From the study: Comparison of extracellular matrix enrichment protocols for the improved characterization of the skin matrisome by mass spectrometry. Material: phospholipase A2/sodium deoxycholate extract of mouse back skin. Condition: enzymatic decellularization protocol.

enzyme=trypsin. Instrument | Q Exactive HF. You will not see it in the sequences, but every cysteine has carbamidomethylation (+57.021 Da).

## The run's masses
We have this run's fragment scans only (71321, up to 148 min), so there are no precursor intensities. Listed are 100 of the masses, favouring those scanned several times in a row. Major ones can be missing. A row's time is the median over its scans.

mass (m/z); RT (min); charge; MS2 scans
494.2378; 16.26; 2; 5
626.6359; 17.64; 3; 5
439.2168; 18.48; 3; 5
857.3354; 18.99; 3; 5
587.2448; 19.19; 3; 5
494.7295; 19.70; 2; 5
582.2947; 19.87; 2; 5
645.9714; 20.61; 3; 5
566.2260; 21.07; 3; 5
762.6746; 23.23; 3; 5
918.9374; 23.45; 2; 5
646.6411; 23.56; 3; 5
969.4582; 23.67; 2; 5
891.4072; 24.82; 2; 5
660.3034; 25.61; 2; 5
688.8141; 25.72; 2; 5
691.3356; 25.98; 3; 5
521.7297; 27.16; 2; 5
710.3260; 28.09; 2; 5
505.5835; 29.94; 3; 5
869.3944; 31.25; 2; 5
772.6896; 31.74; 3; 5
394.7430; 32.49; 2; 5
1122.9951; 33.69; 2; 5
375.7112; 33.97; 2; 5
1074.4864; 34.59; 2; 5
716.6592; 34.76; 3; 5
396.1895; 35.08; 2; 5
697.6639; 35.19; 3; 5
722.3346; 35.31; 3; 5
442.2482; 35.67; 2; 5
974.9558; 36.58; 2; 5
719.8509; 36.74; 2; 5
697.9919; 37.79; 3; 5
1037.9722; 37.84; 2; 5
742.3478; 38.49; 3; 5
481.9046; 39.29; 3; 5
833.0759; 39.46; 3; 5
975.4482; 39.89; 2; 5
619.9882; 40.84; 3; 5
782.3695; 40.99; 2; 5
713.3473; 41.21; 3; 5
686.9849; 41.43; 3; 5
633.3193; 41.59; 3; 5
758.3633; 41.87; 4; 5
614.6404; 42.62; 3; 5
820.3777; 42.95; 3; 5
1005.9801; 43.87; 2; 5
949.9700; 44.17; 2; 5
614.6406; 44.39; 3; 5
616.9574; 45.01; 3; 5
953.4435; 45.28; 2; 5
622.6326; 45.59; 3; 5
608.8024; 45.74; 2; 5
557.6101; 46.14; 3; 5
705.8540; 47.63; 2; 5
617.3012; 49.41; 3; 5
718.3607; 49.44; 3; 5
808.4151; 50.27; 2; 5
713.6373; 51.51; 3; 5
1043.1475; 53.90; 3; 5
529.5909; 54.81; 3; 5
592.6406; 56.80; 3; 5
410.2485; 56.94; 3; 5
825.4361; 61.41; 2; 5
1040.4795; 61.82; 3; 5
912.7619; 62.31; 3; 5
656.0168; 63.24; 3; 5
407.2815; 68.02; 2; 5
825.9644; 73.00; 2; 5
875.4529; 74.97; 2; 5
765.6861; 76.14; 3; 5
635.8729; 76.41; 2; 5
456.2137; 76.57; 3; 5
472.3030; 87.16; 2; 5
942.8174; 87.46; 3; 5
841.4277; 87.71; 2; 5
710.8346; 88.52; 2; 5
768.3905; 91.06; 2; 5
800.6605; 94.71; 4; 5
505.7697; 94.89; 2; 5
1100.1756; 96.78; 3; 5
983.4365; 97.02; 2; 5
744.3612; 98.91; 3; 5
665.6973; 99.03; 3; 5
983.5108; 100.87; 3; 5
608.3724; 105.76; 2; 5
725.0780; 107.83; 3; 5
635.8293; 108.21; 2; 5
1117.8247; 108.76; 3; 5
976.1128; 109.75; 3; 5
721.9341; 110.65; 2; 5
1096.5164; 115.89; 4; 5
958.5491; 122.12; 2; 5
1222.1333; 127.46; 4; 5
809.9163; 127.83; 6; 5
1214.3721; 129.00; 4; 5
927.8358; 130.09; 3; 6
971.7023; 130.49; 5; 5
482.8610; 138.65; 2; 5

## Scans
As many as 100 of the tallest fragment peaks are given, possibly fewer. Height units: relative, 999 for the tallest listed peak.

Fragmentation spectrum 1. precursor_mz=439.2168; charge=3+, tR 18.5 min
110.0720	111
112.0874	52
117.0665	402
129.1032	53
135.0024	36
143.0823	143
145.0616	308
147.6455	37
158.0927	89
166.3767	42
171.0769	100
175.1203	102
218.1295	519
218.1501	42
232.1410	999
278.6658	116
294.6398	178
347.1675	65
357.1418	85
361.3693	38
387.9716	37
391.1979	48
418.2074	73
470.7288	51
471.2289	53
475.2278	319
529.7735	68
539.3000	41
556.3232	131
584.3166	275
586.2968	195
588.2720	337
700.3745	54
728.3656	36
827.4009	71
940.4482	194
Best match: GSP[Oxidation]GSRGLP[Oxidation]GADGR [0.90]
Protein: Collagen alpha-2(I) chain (Col1a2, Q01149)
Fragment matches:
112.0874 Imm-R-NH3
117.0665 a2
143.0823 int(P[Oxidation]G-CO)
145.0616 b2
158.0927 y1-NH3
171.0769 int(P[Oxidation]G)
175.1203 y1
232.1410 y2
294.6398 y6++
347.1675 y3
357.1418 int(P[Oxidation]GAD)
391.1979 y12+++
418.2074 y4
475.2278 y5
529.7735 y11++
584.3166 int(P[Oxidation]GSRGL)
586.2968 y12++
588.2720 y6
700.3745 a8
728.3656 b8

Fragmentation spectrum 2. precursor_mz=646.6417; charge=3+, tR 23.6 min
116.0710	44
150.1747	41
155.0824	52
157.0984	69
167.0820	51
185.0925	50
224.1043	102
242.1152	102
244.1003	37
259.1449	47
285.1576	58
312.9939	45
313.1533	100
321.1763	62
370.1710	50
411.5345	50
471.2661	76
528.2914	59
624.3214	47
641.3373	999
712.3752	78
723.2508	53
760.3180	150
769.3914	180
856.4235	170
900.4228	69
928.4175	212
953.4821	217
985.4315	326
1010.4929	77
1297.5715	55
Best match: SGDRGETGPAGPSGAP[Oxidation]GPAGAR [0.40]; none of these [0.60]
Protein: Collagen alpha-1(III) chain (Col3a1, P08121), if the peptide is right
Fragment matches:
155.0824 int(GP)
157.0984 int(PS-CO)
167.0820 int(PS-H2O)
185.0925 int(PS)
224.1043 int(GPS-H2O)
242.1152 int(GPS)
321.1763 y7++
471.2661 y5
528.2914 y6
624.3214 y7-NH3
641.3373 y7
712.3752 y8
760.3180 b8
769.3914 y9
856.4235 y10
928.4175 b10
953.4821 y11
985.4315 b11
1010.4929 y12
1297.5715 b15

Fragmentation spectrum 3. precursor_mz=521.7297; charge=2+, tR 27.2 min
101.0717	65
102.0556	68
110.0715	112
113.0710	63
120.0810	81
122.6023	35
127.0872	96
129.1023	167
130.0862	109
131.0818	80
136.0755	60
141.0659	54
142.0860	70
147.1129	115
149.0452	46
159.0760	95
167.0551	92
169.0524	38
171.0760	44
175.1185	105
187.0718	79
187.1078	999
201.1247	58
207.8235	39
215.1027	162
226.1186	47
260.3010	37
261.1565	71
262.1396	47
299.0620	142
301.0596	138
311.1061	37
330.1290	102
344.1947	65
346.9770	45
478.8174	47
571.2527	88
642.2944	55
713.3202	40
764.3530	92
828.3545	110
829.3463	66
Best match: DVDAAYM[Oxidation]NK [0.99]
Protein: Keratin, type II cytoskeletal 5 (Krt5, Q922U2) (or a close relative)
Fragment matches:
129.1023 y1-H2O
130.0862 y1-NH3
136.0755 Imm-Y
147.1129 y1
159.0760 int(DA-CO)
187.0718 int(DA)
187.1078 a2
215.1027 b2
261.1565 y2
311.1061 int(YM[Oxidation])
330.1290 b3
344.1947 y3-CH4SO
571.2527 y4
642.2944 y5
713.3202 y6
764.3530 y7-CH4SO
828.3545 y7

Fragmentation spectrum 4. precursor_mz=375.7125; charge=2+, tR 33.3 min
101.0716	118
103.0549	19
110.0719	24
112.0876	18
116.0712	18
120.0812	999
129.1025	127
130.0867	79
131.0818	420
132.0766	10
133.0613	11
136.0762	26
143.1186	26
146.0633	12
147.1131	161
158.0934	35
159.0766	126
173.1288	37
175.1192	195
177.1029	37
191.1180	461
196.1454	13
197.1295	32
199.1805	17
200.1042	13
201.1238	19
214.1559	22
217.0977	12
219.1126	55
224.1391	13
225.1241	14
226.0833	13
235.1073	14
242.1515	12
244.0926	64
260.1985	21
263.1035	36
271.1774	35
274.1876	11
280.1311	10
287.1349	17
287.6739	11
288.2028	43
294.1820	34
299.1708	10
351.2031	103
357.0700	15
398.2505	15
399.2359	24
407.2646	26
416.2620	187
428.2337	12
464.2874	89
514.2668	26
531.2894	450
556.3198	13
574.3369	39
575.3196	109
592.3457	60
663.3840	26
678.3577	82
Best match: SAQLGFK [0.99]
Protein: Dihydrolipoyl dehydrogenase, mitochondrial (Dld, O08749)
Fragment matches:
101.0716 Imm-Q
120.0812 Imm-F
129.1025 y1-H2O
130.0867 y1-NH3
131.0818 a2
147.1131 y1
159.0766 b2
200.1042 int(AQ)
214.1559 int(QL-CO)
242.1515 int(QL)
287.1349 b3
294.1820 y2
299.1708 int(QLG)
351.2031 y3
464.2874 y4
575.3196 y5-NH3
592.3457 y5
663.3840 y6

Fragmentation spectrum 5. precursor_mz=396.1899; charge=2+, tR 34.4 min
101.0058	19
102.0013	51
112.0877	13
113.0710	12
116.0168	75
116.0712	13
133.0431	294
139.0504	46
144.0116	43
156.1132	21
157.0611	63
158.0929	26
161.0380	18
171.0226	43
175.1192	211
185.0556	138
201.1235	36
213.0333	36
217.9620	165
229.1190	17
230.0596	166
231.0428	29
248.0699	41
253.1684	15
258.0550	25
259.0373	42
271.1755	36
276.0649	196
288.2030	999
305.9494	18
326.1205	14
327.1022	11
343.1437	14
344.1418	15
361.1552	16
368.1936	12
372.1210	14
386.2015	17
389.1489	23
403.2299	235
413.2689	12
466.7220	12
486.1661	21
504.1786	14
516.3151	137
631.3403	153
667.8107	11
Best match: DAMADIR [0.90]
Protein: Coiled-coil domain-containing protein 158 (Ccdc158, Q8CDI6)
Fragment matches:
112.0877 Imm-R-NH3
158.0929 y1-NH3
175.1192 y1
201.1235 int(DI-CO)
229.1190 int(DI)
271.1755 y2-NH3
288.2030 y2
361.1552 a4
386.2015 y3-NH3
389.1489 b4
403.2299 y3
486.1661 b5-H2O
504.1786 b5

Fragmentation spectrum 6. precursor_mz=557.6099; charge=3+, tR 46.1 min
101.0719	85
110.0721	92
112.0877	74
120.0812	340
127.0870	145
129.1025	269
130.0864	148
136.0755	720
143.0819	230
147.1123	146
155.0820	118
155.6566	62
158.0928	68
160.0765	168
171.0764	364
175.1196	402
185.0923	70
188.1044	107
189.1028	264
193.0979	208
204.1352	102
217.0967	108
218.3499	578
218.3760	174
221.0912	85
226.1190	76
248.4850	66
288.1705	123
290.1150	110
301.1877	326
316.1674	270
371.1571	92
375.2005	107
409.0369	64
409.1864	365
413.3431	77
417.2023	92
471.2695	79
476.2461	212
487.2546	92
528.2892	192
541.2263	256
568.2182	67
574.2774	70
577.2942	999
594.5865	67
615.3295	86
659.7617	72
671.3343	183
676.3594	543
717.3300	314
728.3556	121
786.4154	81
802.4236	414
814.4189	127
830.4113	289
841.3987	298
Best match: GERGFP[Oxidation]GLP[Oxidation]GPSGEPGK [0.65]; none of these [0.35]
Protein: Collagen alpha-1(I) chain (Col1a1, P11087) (or a close relative), if the peptide is right
Fragment matches:
112.0877 Imm-R-NH3
120.0812 Imm-F
129.1025 y1-H2O
130.0864 y1-NH3
147.1123 y1
204.1352 y2
301.1877 y3
371.1571 int(PSGE)
487.2546 y5
541.2263 int(P[Oxidation]GPSGE)
574.2774 y6
671.3343 y7
717.3300 b7
728.3556 y8
802.4236 a8
830.4113 b8
841.3987 y9

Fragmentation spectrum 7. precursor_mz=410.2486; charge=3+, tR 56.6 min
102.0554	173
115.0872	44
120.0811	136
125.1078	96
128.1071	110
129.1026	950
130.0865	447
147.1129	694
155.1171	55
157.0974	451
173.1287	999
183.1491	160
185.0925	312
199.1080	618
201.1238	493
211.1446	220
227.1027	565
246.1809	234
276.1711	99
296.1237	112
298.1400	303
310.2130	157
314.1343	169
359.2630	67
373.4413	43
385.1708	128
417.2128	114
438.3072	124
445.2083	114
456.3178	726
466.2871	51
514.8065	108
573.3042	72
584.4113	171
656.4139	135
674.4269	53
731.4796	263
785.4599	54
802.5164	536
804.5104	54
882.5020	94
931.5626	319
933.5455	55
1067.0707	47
Best match: ISPEAFKPLVK [0.99]
Protein: Decorin (Dcn, P28654)
Fragment matches:
102.0554 Imm-E
120.0811 Imm-F
129.1026 y1-H2O
130.0865 y1-NH3
147.1129 y1
157.0974 int(SP-CO)
173.1287 a2
183.1491 int(PL-CO)
185.0925 int(SP)
199.1080 int(PE-CO)
201.1238 b2
211.1446 int(PL)
227.1027 int(PE)
246.1809 y2
276.1711 int(FK)
296.1237 int(SPE-H2O)
298.1400 int(PEA)
310.2130 int(PLV)
314.1343 int(SPE)
359.2630 y3
385.1708 int(SPEA)
438.3072 y4-H2O
445.2083 int(PEAF)
456.3178 y4
466.2871 y8++
514.8065 y9++
573.3042 int(PEAFK)
584.4113 y5
731.4796 y6
802.5164 y7
931.5626 y8

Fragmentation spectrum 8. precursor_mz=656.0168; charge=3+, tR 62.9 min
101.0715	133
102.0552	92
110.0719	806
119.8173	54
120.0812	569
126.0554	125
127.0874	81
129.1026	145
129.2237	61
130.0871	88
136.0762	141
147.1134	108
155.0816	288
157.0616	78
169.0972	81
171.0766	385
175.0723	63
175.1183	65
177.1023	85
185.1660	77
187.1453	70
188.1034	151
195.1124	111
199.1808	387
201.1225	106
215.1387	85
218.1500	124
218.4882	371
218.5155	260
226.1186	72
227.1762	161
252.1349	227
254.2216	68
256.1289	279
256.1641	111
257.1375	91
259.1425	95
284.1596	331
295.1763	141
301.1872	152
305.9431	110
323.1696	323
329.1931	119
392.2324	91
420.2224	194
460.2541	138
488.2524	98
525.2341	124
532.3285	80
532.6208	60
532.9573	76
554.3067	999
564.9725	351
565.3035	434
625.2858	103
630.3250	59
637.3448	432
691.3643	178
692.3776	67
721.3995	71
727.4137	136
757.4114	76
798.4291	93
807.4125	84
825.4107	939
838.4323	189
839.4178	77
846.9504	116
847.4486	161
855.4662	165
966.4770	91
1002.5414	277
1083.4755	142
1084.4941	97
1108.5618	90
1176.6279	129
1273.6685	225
Best match: SSVPPGPAPPLQFHPQGPR [0.99]
Protein: Amine oxidase [copper-containing] 3 (Aoc3, O70423)
Fragment matches:
101.0715 Imm-Q
110.0719 Imm-H
120.0812 Imm-F
157.0616 b2-H2O
175.0723 b2
175.1183 y1
226.1186 int(GPA)
252.1349 int(PPG)
256.1289 b3-H2O
284.1596 int(SVP)
323.1696 int(PGPA)
329.1931 y3
420.2224 int(PPGPA)
554.3067 y5
564.9725 y16+++
565.3035 y16+++ 13C
637.3448 y11++
691.3643 y6
721.3995 y13++
798.4291 y15++
838.4323 y7
839.4178 b17-NH3++
846.9504 y16++
847.4486 y16++ 13C
966.4770 y8
1176.6279 y10
1273.6685 y11

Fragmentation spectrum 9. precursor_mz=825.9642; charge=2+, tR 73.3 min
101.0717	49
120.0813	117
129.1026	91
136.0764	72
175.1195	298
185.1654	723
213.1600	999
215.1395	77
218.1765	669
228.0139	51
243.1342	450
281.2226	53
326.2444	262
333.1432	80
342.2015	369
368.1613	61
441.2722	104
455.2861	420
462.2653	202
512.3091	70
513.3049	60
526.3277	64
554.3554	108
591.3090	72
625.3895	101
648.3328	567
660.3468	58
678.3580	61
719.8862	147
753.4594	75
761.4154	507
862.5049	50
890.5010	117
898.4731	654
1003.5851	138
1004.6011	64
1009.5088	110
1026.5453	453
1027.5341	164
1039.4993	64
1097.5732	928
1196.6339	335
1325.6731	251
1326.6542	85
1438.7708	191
Best match: LVLEVAQHLGESTVR [0.99]
Protein: ATP synthase F(1) complex catalytic subunit beta, mitochondrial (Atp5f1b, P56480)
Fragment matches:
101.0717 Imm-Q
175.1195 y1
185.1654 a2
213.1600 b2
215.1395 int(LE-CO)
243.1342 int(LE)
326.2444 b3
342.2015 int(VLE)
441.2722 int(VLEV)
455.2861 b4
462.2653 y4
554.3554 b5
591.3090 y5
625.3895 b6
648.3328 y6
719.8862 y13++
753.4594 b7
761.4154 y7
890.5010 b8
898.4731 y8
1003.5851 b9
1009.5088 y9-NH3
1026.5453 y9
1097.5732 y10
1196.6339 y11
1325.6731 y12
1438.7708 y13

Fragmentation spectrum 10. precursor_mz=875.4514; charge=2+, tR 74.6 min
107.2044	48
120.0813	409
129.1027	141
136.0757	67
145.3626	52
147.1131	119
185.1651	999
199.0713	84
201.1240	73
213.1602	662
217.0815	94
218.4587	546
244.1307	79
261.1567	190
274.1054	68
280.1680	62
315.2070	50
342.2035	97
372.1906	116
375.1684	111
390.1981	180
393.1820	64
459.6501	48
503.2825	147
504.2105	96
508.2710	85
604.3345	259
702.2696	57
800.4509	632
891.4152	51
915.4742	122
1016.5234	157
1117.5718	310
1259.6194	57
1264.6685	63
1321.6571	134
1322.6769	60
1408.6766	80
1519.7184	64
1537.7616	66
Best match: LVESGFTTDPVTIENK [0.99]
Protein: Immunoglobulin heavy constant mu (Ighm, P01872)
Fragment matches:
120.0813 Imm-F
129.1027 y1-H2O
147.1131 y1
185.1651 a2
199.0713 int(ES-H2O)
201.1240 int(VT)
213.1602 b2
217.0815 int(ES)
244.1307 y2-NH3
261.1567 y2
274.1054 int(ESG)
342.2035 b3
372.1906 y3-H2O
390.1981 y3
503.2825 y4
604.3345 y5
800.4509 y7
915.4742 y8
1016.5234 y9
1117.5718 y10
1321.6571 y12
1408.6766 y13
1519.7184 y14-H2O
1537.7616 y14

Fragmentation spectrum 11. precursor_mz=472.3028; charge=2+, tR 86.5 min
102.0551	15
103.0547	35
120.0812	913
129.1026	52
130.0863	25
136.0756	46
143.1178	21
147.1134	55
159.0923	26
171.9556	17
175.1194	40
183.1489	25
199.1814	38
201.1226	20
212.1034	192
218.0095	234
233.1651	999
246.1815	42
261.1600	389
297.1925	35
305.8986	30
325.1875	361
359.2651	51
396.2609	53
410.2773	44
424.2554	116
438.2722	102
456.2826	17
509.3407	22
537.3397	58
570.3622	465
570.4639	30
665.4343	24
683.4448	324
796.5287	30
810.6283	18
Best match: FIIPNIVK [0.99]
Protein: L-lactate dehydrogenase A chain (Ldha, P06151)
Fragment matches:
120.0812 Imm-F
129.1026 y1-H2O
130.0863 y1-NH3
147.1134 y1
212.1034 int(PN)
233.1651 a2
246.1815 y2
261.1600 b2
325.1875 int(IPN)
359.2651 y3
424.2554 int(PNIV)
438.2722 int(IIPN)
456.2826 y4-NH3
570.3622 y5
683.4448 y6
796.5287 y7

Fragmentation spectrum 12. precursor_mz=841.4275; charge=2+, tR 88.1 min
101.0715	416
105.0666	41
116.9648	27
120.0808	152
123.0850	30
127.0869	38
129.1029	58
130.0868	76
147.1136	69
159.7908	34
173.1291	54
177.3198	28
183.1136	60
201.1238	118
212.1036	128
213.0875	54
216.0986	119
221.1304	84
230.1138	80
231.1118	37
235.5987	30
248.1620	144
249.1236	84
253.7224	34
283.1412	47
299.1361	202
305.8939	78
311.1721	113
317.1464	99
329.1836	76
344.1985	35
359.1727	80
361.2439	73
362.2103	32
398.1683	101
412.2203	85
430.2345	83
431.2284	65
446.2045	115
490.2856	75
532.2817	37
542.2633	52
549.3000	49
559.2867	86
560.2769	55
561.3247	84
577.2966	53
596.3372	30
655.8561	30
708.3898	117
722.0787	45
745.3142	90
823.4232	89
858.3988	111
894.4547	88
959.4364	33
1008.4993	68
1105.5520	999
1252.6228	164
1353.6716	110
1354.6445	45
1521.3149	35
Best match: LSQTFPNADFAEITK [0.99]
Protein: Albumin (Alb, P07724)
Fragment matches:
101.0715 Imm-Q
120.0808 Imm-F
129.1029 y1-H2O
130.0868 y1-NH3
147.1136 y1
173.1291 a2
183.1136 b2-H2O
201.1238 b2
212.1036 int(PN)
216.0986 int(SQ)
221.1304 int(TF-CO)
230.1138 int(QT)
231.1118 int(TF-H2O)
248.1620 y2
249.1236 int(TF)
283.1412 int(PNA)
299.1361 int(SQT-H2O)
311.1721 b3-H2O
317.1464 int(SQT)
329.1836 b3
359.1727 int(FPN)
361.2439 y3
398.1683 int(PNAD)
412.2203 y7++
430.2345 b4
490.2856 y4
549.3000 a5
559.2867 b5-H2O
560.2769 b5-NH3
561.3247 y5
577.2966 b5
708.3898 y6
823.4232 y7
894.4547 y8
1008.4993 y9
1105.5520 y10
1252.6228 y11
1353.6716 y12

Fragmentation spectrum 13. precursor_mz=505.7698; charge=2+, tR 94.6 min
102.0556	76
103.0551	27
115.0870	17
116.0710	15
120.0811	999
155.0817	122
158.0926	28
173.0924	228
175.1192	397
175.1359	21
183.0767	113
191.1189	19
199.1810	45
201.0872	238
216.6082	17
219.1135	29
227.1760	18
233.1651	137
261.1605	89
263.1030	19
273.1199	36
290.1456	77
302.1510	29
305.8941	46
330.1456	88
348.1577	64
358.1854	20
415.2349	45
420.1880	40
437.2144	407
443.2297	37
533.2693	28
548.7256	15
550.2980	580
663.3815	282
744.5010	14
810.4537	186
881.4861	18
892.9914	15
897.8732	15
Best match: EAFLLFDR [0.99]
Protein: Myosin light chain 1/3, skeletal muscle isoform (Myl1, P05977) (or a close relative)
Fragment matches:
102.0556 a1
120.0811 Imm-F
158.0926 y1-NH3
173.0924 a2
175.1192 y1
183.0767 b2-H2O
191.1189 int(AF-CO)
199.1810 int(LL-CO)
201.0872 b2
219.1135 int(AF)
227.1760 int(LL)
233.1651 int(FL-CO)
261.1605 int(FL)
263.1030 int(FD)
273.1199 y2-NH3
290.1456 y2
330.1456 b3-H2O
348.1577 b3
420.1880 y3-NH3
437.2144 y3
443.2297 b4-H2O
533.2693 y4-NH3
550.2980 y4
663.3815 y5
810.4537 y6
881.4861 y7

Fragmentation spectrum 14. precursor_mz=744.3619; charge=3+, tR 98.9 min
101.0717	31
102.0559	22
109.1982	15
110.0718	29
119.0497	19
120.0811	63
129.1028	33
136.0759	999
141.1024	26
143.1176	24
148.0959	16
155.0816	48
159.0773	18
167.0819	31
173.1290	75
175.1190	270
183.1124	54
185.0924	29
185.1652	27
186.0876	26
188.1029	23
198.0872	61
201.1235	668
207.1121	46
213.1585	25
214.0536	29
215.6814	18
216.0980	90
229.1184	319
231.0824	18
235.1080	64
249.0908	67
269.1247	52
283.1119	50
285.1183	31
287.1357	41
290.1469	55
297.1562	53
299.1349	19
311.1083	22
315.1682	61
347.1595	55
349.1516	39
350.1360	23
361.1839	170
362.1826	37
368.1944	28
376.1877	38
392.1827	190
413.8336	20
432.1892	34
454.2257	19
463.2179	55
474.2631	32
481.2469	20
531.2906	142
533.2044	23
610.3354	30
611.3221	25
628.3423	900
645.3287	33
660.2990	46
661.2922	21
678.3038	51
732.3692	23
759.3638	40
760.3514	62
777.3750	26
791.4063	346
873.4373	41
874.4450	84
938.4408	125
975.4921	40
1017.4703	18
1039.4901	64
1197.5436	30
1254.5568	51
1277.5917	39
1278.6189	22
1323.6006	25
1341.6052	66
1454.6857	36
Best match: DLYANTVLSGGTTM[Oxidation]YPGIADR [0.50]; DLYANTVLSGGTTM[Oxidation]YPGLADR [0.50]
Protein: Actin, cytoplasmic 2 (Actg1, P63260) (or a close relative)
Fragment matches (best match):
136.0759 Imm-Y
155.0816 int(PG)
159.0773 int(GT)
175.1190 y1
185.1652 int(VL-CO)
186.0876 int(AN)
188.1029 int(NT-CO)
198.0872 int(NT-H2O)
201.1235 a2
207.1121 int(YA-CO)
213.1585 int(VL)
216.0980 int(NT)
229.1184 b2
235.1080 int(YA)
249.0908 int(TM[Oxidation])
269.1247 int(ANT-H2O)
283.1119 int(M[Oxidation]Y-CO)
287.1357 int(ANT)
290.1469 y2
297.1562 int(NTV-H2O)
311.1083 int(M[Oxidation]Y)
315.1682 int(NTV)
349.1516 int(YAN)
350.1360 int(TTM[Oxidation])
361.1839 y3
392.1827 b3
463.2179 b4
474.2631 y4
531.2906 y5
610.3354 y6-H2O
611.3221 y6-NH3
628.3423 y6
660.2990 b6-H2O
661.2922 b6-NH3
678.3038 b6
759.3638 b7-H2O
760.3514 b7-NH3
777.3750 b7
791.4063 y7
873.4373 b8-NH3
874.4450 y8-CH4SO
938.4408 y8
975.4921 y9-CH4SO
1039.4901 y9
1197.5436 y11
1254.5568 y12
1323.6006 y13-H2O
1341.6052 y13
1454.6857 y14

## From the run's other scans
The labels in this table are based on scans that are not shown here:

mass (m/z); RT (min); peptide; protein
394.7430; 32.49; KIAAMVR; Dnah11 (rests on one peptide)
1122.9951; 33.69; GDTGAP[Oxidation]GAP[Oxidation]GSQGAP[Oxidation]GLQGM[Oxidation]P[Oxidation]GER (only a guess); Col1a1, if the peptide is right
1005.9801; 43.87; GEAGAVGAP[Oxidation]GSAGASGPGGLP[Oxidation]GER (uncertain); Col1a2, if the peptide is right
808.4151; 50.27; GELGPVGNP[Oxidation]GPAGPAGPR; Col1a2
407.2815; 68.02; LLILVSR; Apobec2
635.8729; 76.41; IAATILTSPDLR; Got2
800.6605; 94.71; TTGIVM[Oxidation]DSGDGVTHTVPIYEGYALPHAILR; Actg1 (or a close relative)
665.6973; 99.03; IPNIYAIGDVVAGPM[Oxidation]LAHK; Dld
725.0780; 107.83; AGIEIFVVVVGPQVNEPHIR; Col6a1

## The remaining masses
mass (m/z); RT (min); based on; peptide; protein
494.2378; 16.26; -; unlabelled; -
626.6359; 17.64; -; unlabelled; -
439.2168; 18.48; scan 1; GSP[Oxidation]GSRGLP[Oxidation]GADGR; Col1a2
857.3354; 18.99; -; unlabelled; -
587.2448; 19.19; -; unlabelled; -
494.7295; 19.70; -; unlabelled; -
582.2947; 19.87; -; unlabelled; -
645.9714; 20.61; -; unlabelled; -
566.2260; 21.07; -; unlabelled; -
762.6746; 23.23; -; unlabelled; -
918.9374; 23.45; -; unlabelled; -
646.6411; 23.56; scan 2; SGDRGETGPAGPSGAP[Oxidation]GPAGAR (only a guess); Col3a1, if the peptide is right
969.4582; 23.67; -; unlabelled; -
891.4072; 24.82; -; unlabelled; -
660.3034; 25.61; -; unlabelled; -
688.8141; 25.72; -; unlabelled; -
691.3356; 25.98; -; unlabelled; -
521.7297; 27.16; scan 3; DVDAAYM[Oxidation]NK; Krt5 (or a close relative)
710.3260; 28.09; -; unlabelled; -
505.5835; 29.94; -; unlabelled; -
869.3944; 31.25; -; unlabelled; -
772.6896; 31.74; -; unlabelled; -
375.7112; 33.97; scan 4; SAQLGFK; Dld
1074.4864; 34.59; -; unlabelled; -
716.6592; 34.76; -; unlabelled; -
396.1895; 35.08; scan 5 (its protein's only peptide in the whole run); DAMADIR; Ccdc158 (rests on one peptide)
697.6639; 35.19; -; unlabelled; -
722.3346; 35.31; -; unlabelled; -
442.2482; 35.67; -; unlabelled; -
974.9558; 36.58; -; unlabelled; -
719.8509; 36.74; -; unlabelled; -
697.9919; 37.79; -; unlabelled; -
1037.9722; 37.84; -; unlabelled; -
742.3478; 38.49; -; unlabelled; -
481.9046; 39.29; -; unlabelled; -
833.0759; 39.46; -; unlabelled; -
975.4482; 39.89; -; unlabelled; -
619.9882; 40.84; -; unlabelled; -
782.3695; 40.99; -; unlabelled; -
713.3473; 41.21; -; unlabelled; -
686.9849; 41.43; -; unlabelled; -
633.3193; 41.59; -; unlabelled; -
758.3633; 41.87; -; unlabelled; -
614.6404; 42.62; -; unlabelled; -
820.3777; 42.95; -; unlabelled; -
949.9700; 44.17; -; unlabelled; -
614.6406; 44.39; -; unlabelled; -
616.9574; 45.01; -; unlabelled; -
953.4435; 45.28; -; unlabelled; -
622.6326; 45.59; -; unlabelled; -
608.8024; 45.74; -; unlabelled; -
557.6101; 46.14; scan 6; GERGFP[Oxidation]GLP[Oxidation]GPSGEPGK (uncertain); Col1a1 (or a close relative), if the peptide is right
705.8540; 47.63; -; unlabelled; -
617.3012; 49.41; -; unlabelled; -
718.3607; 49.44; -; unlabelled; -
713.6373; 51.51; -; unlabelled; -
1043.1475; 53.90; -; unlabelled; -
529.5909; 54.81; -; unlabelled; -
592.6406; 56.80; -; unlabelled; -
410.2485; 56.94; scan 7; ISPEAFKPLVK; Dcn
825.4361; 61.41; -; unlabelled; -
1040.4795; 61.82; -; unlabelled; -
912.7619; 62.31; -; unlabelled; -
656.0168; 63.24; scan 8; SSVPPGPAPPLQFHPQGPR; Aoc3
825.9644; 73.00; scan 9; LVLEVAQHLGESTVR; Atp5f1b
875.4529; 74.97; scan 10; LVESGFTTDPVTIENK; Ighm
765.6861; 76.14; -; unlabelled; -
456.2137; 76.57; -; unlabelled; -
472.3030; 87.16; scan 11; FIIPNIVK; Ldha
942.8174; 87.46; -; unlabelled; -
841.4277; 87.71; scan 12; LSQTFPNADFAEITK; Alb
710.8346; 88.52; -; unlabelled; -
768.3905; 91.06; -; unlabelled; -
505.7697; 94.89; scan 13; EAFLLFDR; Myl1 (or a close relative)
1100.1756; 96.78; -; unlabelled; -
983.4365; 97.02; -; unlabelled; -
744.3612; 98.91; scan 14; DLYANTVLSGGTTM[Oxidation]YPGIADR (I or L uncertain); Actg1 (or a close relative)
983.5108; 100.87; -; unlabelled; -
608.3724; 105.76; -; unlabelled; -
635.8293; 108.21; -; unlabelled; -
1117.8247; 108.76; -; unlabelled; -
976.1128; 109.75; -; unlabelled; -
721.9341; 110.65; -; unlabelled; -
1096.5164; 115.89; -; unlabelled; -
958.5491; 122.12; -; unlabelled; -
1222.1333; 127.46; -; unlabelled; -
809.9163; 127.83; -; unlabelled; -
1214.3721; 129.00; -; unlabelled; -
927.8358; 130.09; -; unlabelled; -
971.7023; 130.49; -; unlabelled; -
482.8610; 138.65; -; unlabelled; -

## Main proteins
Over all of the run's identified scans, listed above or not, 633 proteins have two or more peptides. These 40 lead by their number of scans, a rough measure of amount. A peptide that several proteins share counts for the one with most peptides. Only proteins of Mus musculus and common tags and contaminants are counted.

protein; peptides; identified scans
Actin, alpha skeletal muscle (Acta1, P68134); 47; 347
Sarcoplasmic/endoplasmic reticulum calcium ATPase 1 (Atp2a1, Q8R429); 66; 265
Titin (Ttn, A2ASS6); 221; 264
Collagen alpha-1(I) chain (Col1a1, P11087); 44; 200
Myosin-4 (Myh4, Q5SX39); 92; 195
Albumin (Alb, P07724); 42; 168
Collagen alpha-2(I) chain (Col1a2, Q01149); 41; 160
ATP synthase F(1) complex catalytic subunit beta, mitochondrial (Atp5f1b, P56480); 24; 107
Malate dehydrogenase, mitochondrial (Mdh2, P08249); 21; 102
Keratin, type II cytoskeletal 5 (Krt5, Q922U2); 36; 101
Collagen alpha-3(VI) chain (Col6a3, E9PWQ3); 65; 96
Deoxyribonuclease-1 (Dnase1, P49183); 6; 83
Keratin, type I cytoskeletal 17 (Krt17, Q9QWL7); 27; 78
Decorin (Dcn, P28654); 15; 76
Collagen alpha-1(III) chain (Col3a1, P08121); 22; 71
Aspartate aminotransferase, mitochondrial (Got2, P05202); 21; 71
Keratin, type II cytoskeletal 71 (Krt71, Q9R0H5); 27; 70
Keratin, type I cuticular Ha1 (Krt31, Q61765); 23; 67
Actin, cytoplasmic 2 (Actg1, P63260) (or a close relative); 16; 65
Histone H4 (H4c1, P62806); 9; 61
Serotransferrin (Tf, Q921I1); 24; 56
Transitional endoplasmic reticulum ATPase (Vcp, Q01853); 28; 53
Serpin B6 (Serpinb6, Q60854); 14; 53
Troponin C, skeletal muscle (Tnnc2, P20801); 9; 53
Alpha-actinin-1 (Actn1, Q7TPR4); 24; 51
Keratin, type II cuticular 87 (Krt87, Q6IMF0); 25; 49
ATP synthase F(1) complex subunit alpha, mitochondrial (Atp5f1a, Q03265); 20; 49
Aminopeptidase N (Anpep, P97449); 27; 45
Dihydrolipoyl dehydrogenase, mitochondrial (Dld, O08749); 18; 44
Pregnancy zone protein (Pzp, Q61838); 27; 43
L-lactate dehydrogenase A chain (Ldha, P06151); 18; 42
Amine oxidase [copper-containing] 3 (Aoc3, O70423); 20; 41
Basement membrane-specific heparan sulfate proteoglycan core protein (Hspg2, Q05793); 32; 40
Elongation factor 1-alpha 1 (Eef1a1, P10126); 14; 40
Myosin light chain 1/3, skeletal muscle isoform (Myl1, P05977); 12; 38
Keratin, type I cytoskeletal 14 (Krt14, Q61781); 9; 38
Complement C3 (C3, P01027); 33; 37
Filamin-C (Flnc, Q8VHX6); 32; 37
ADP/ATP translocase 2 (Slc25a5, P51881); 16; 37
Alpha-1-antitrypsin 1-2 (Serpina1b, P22599); 13; 37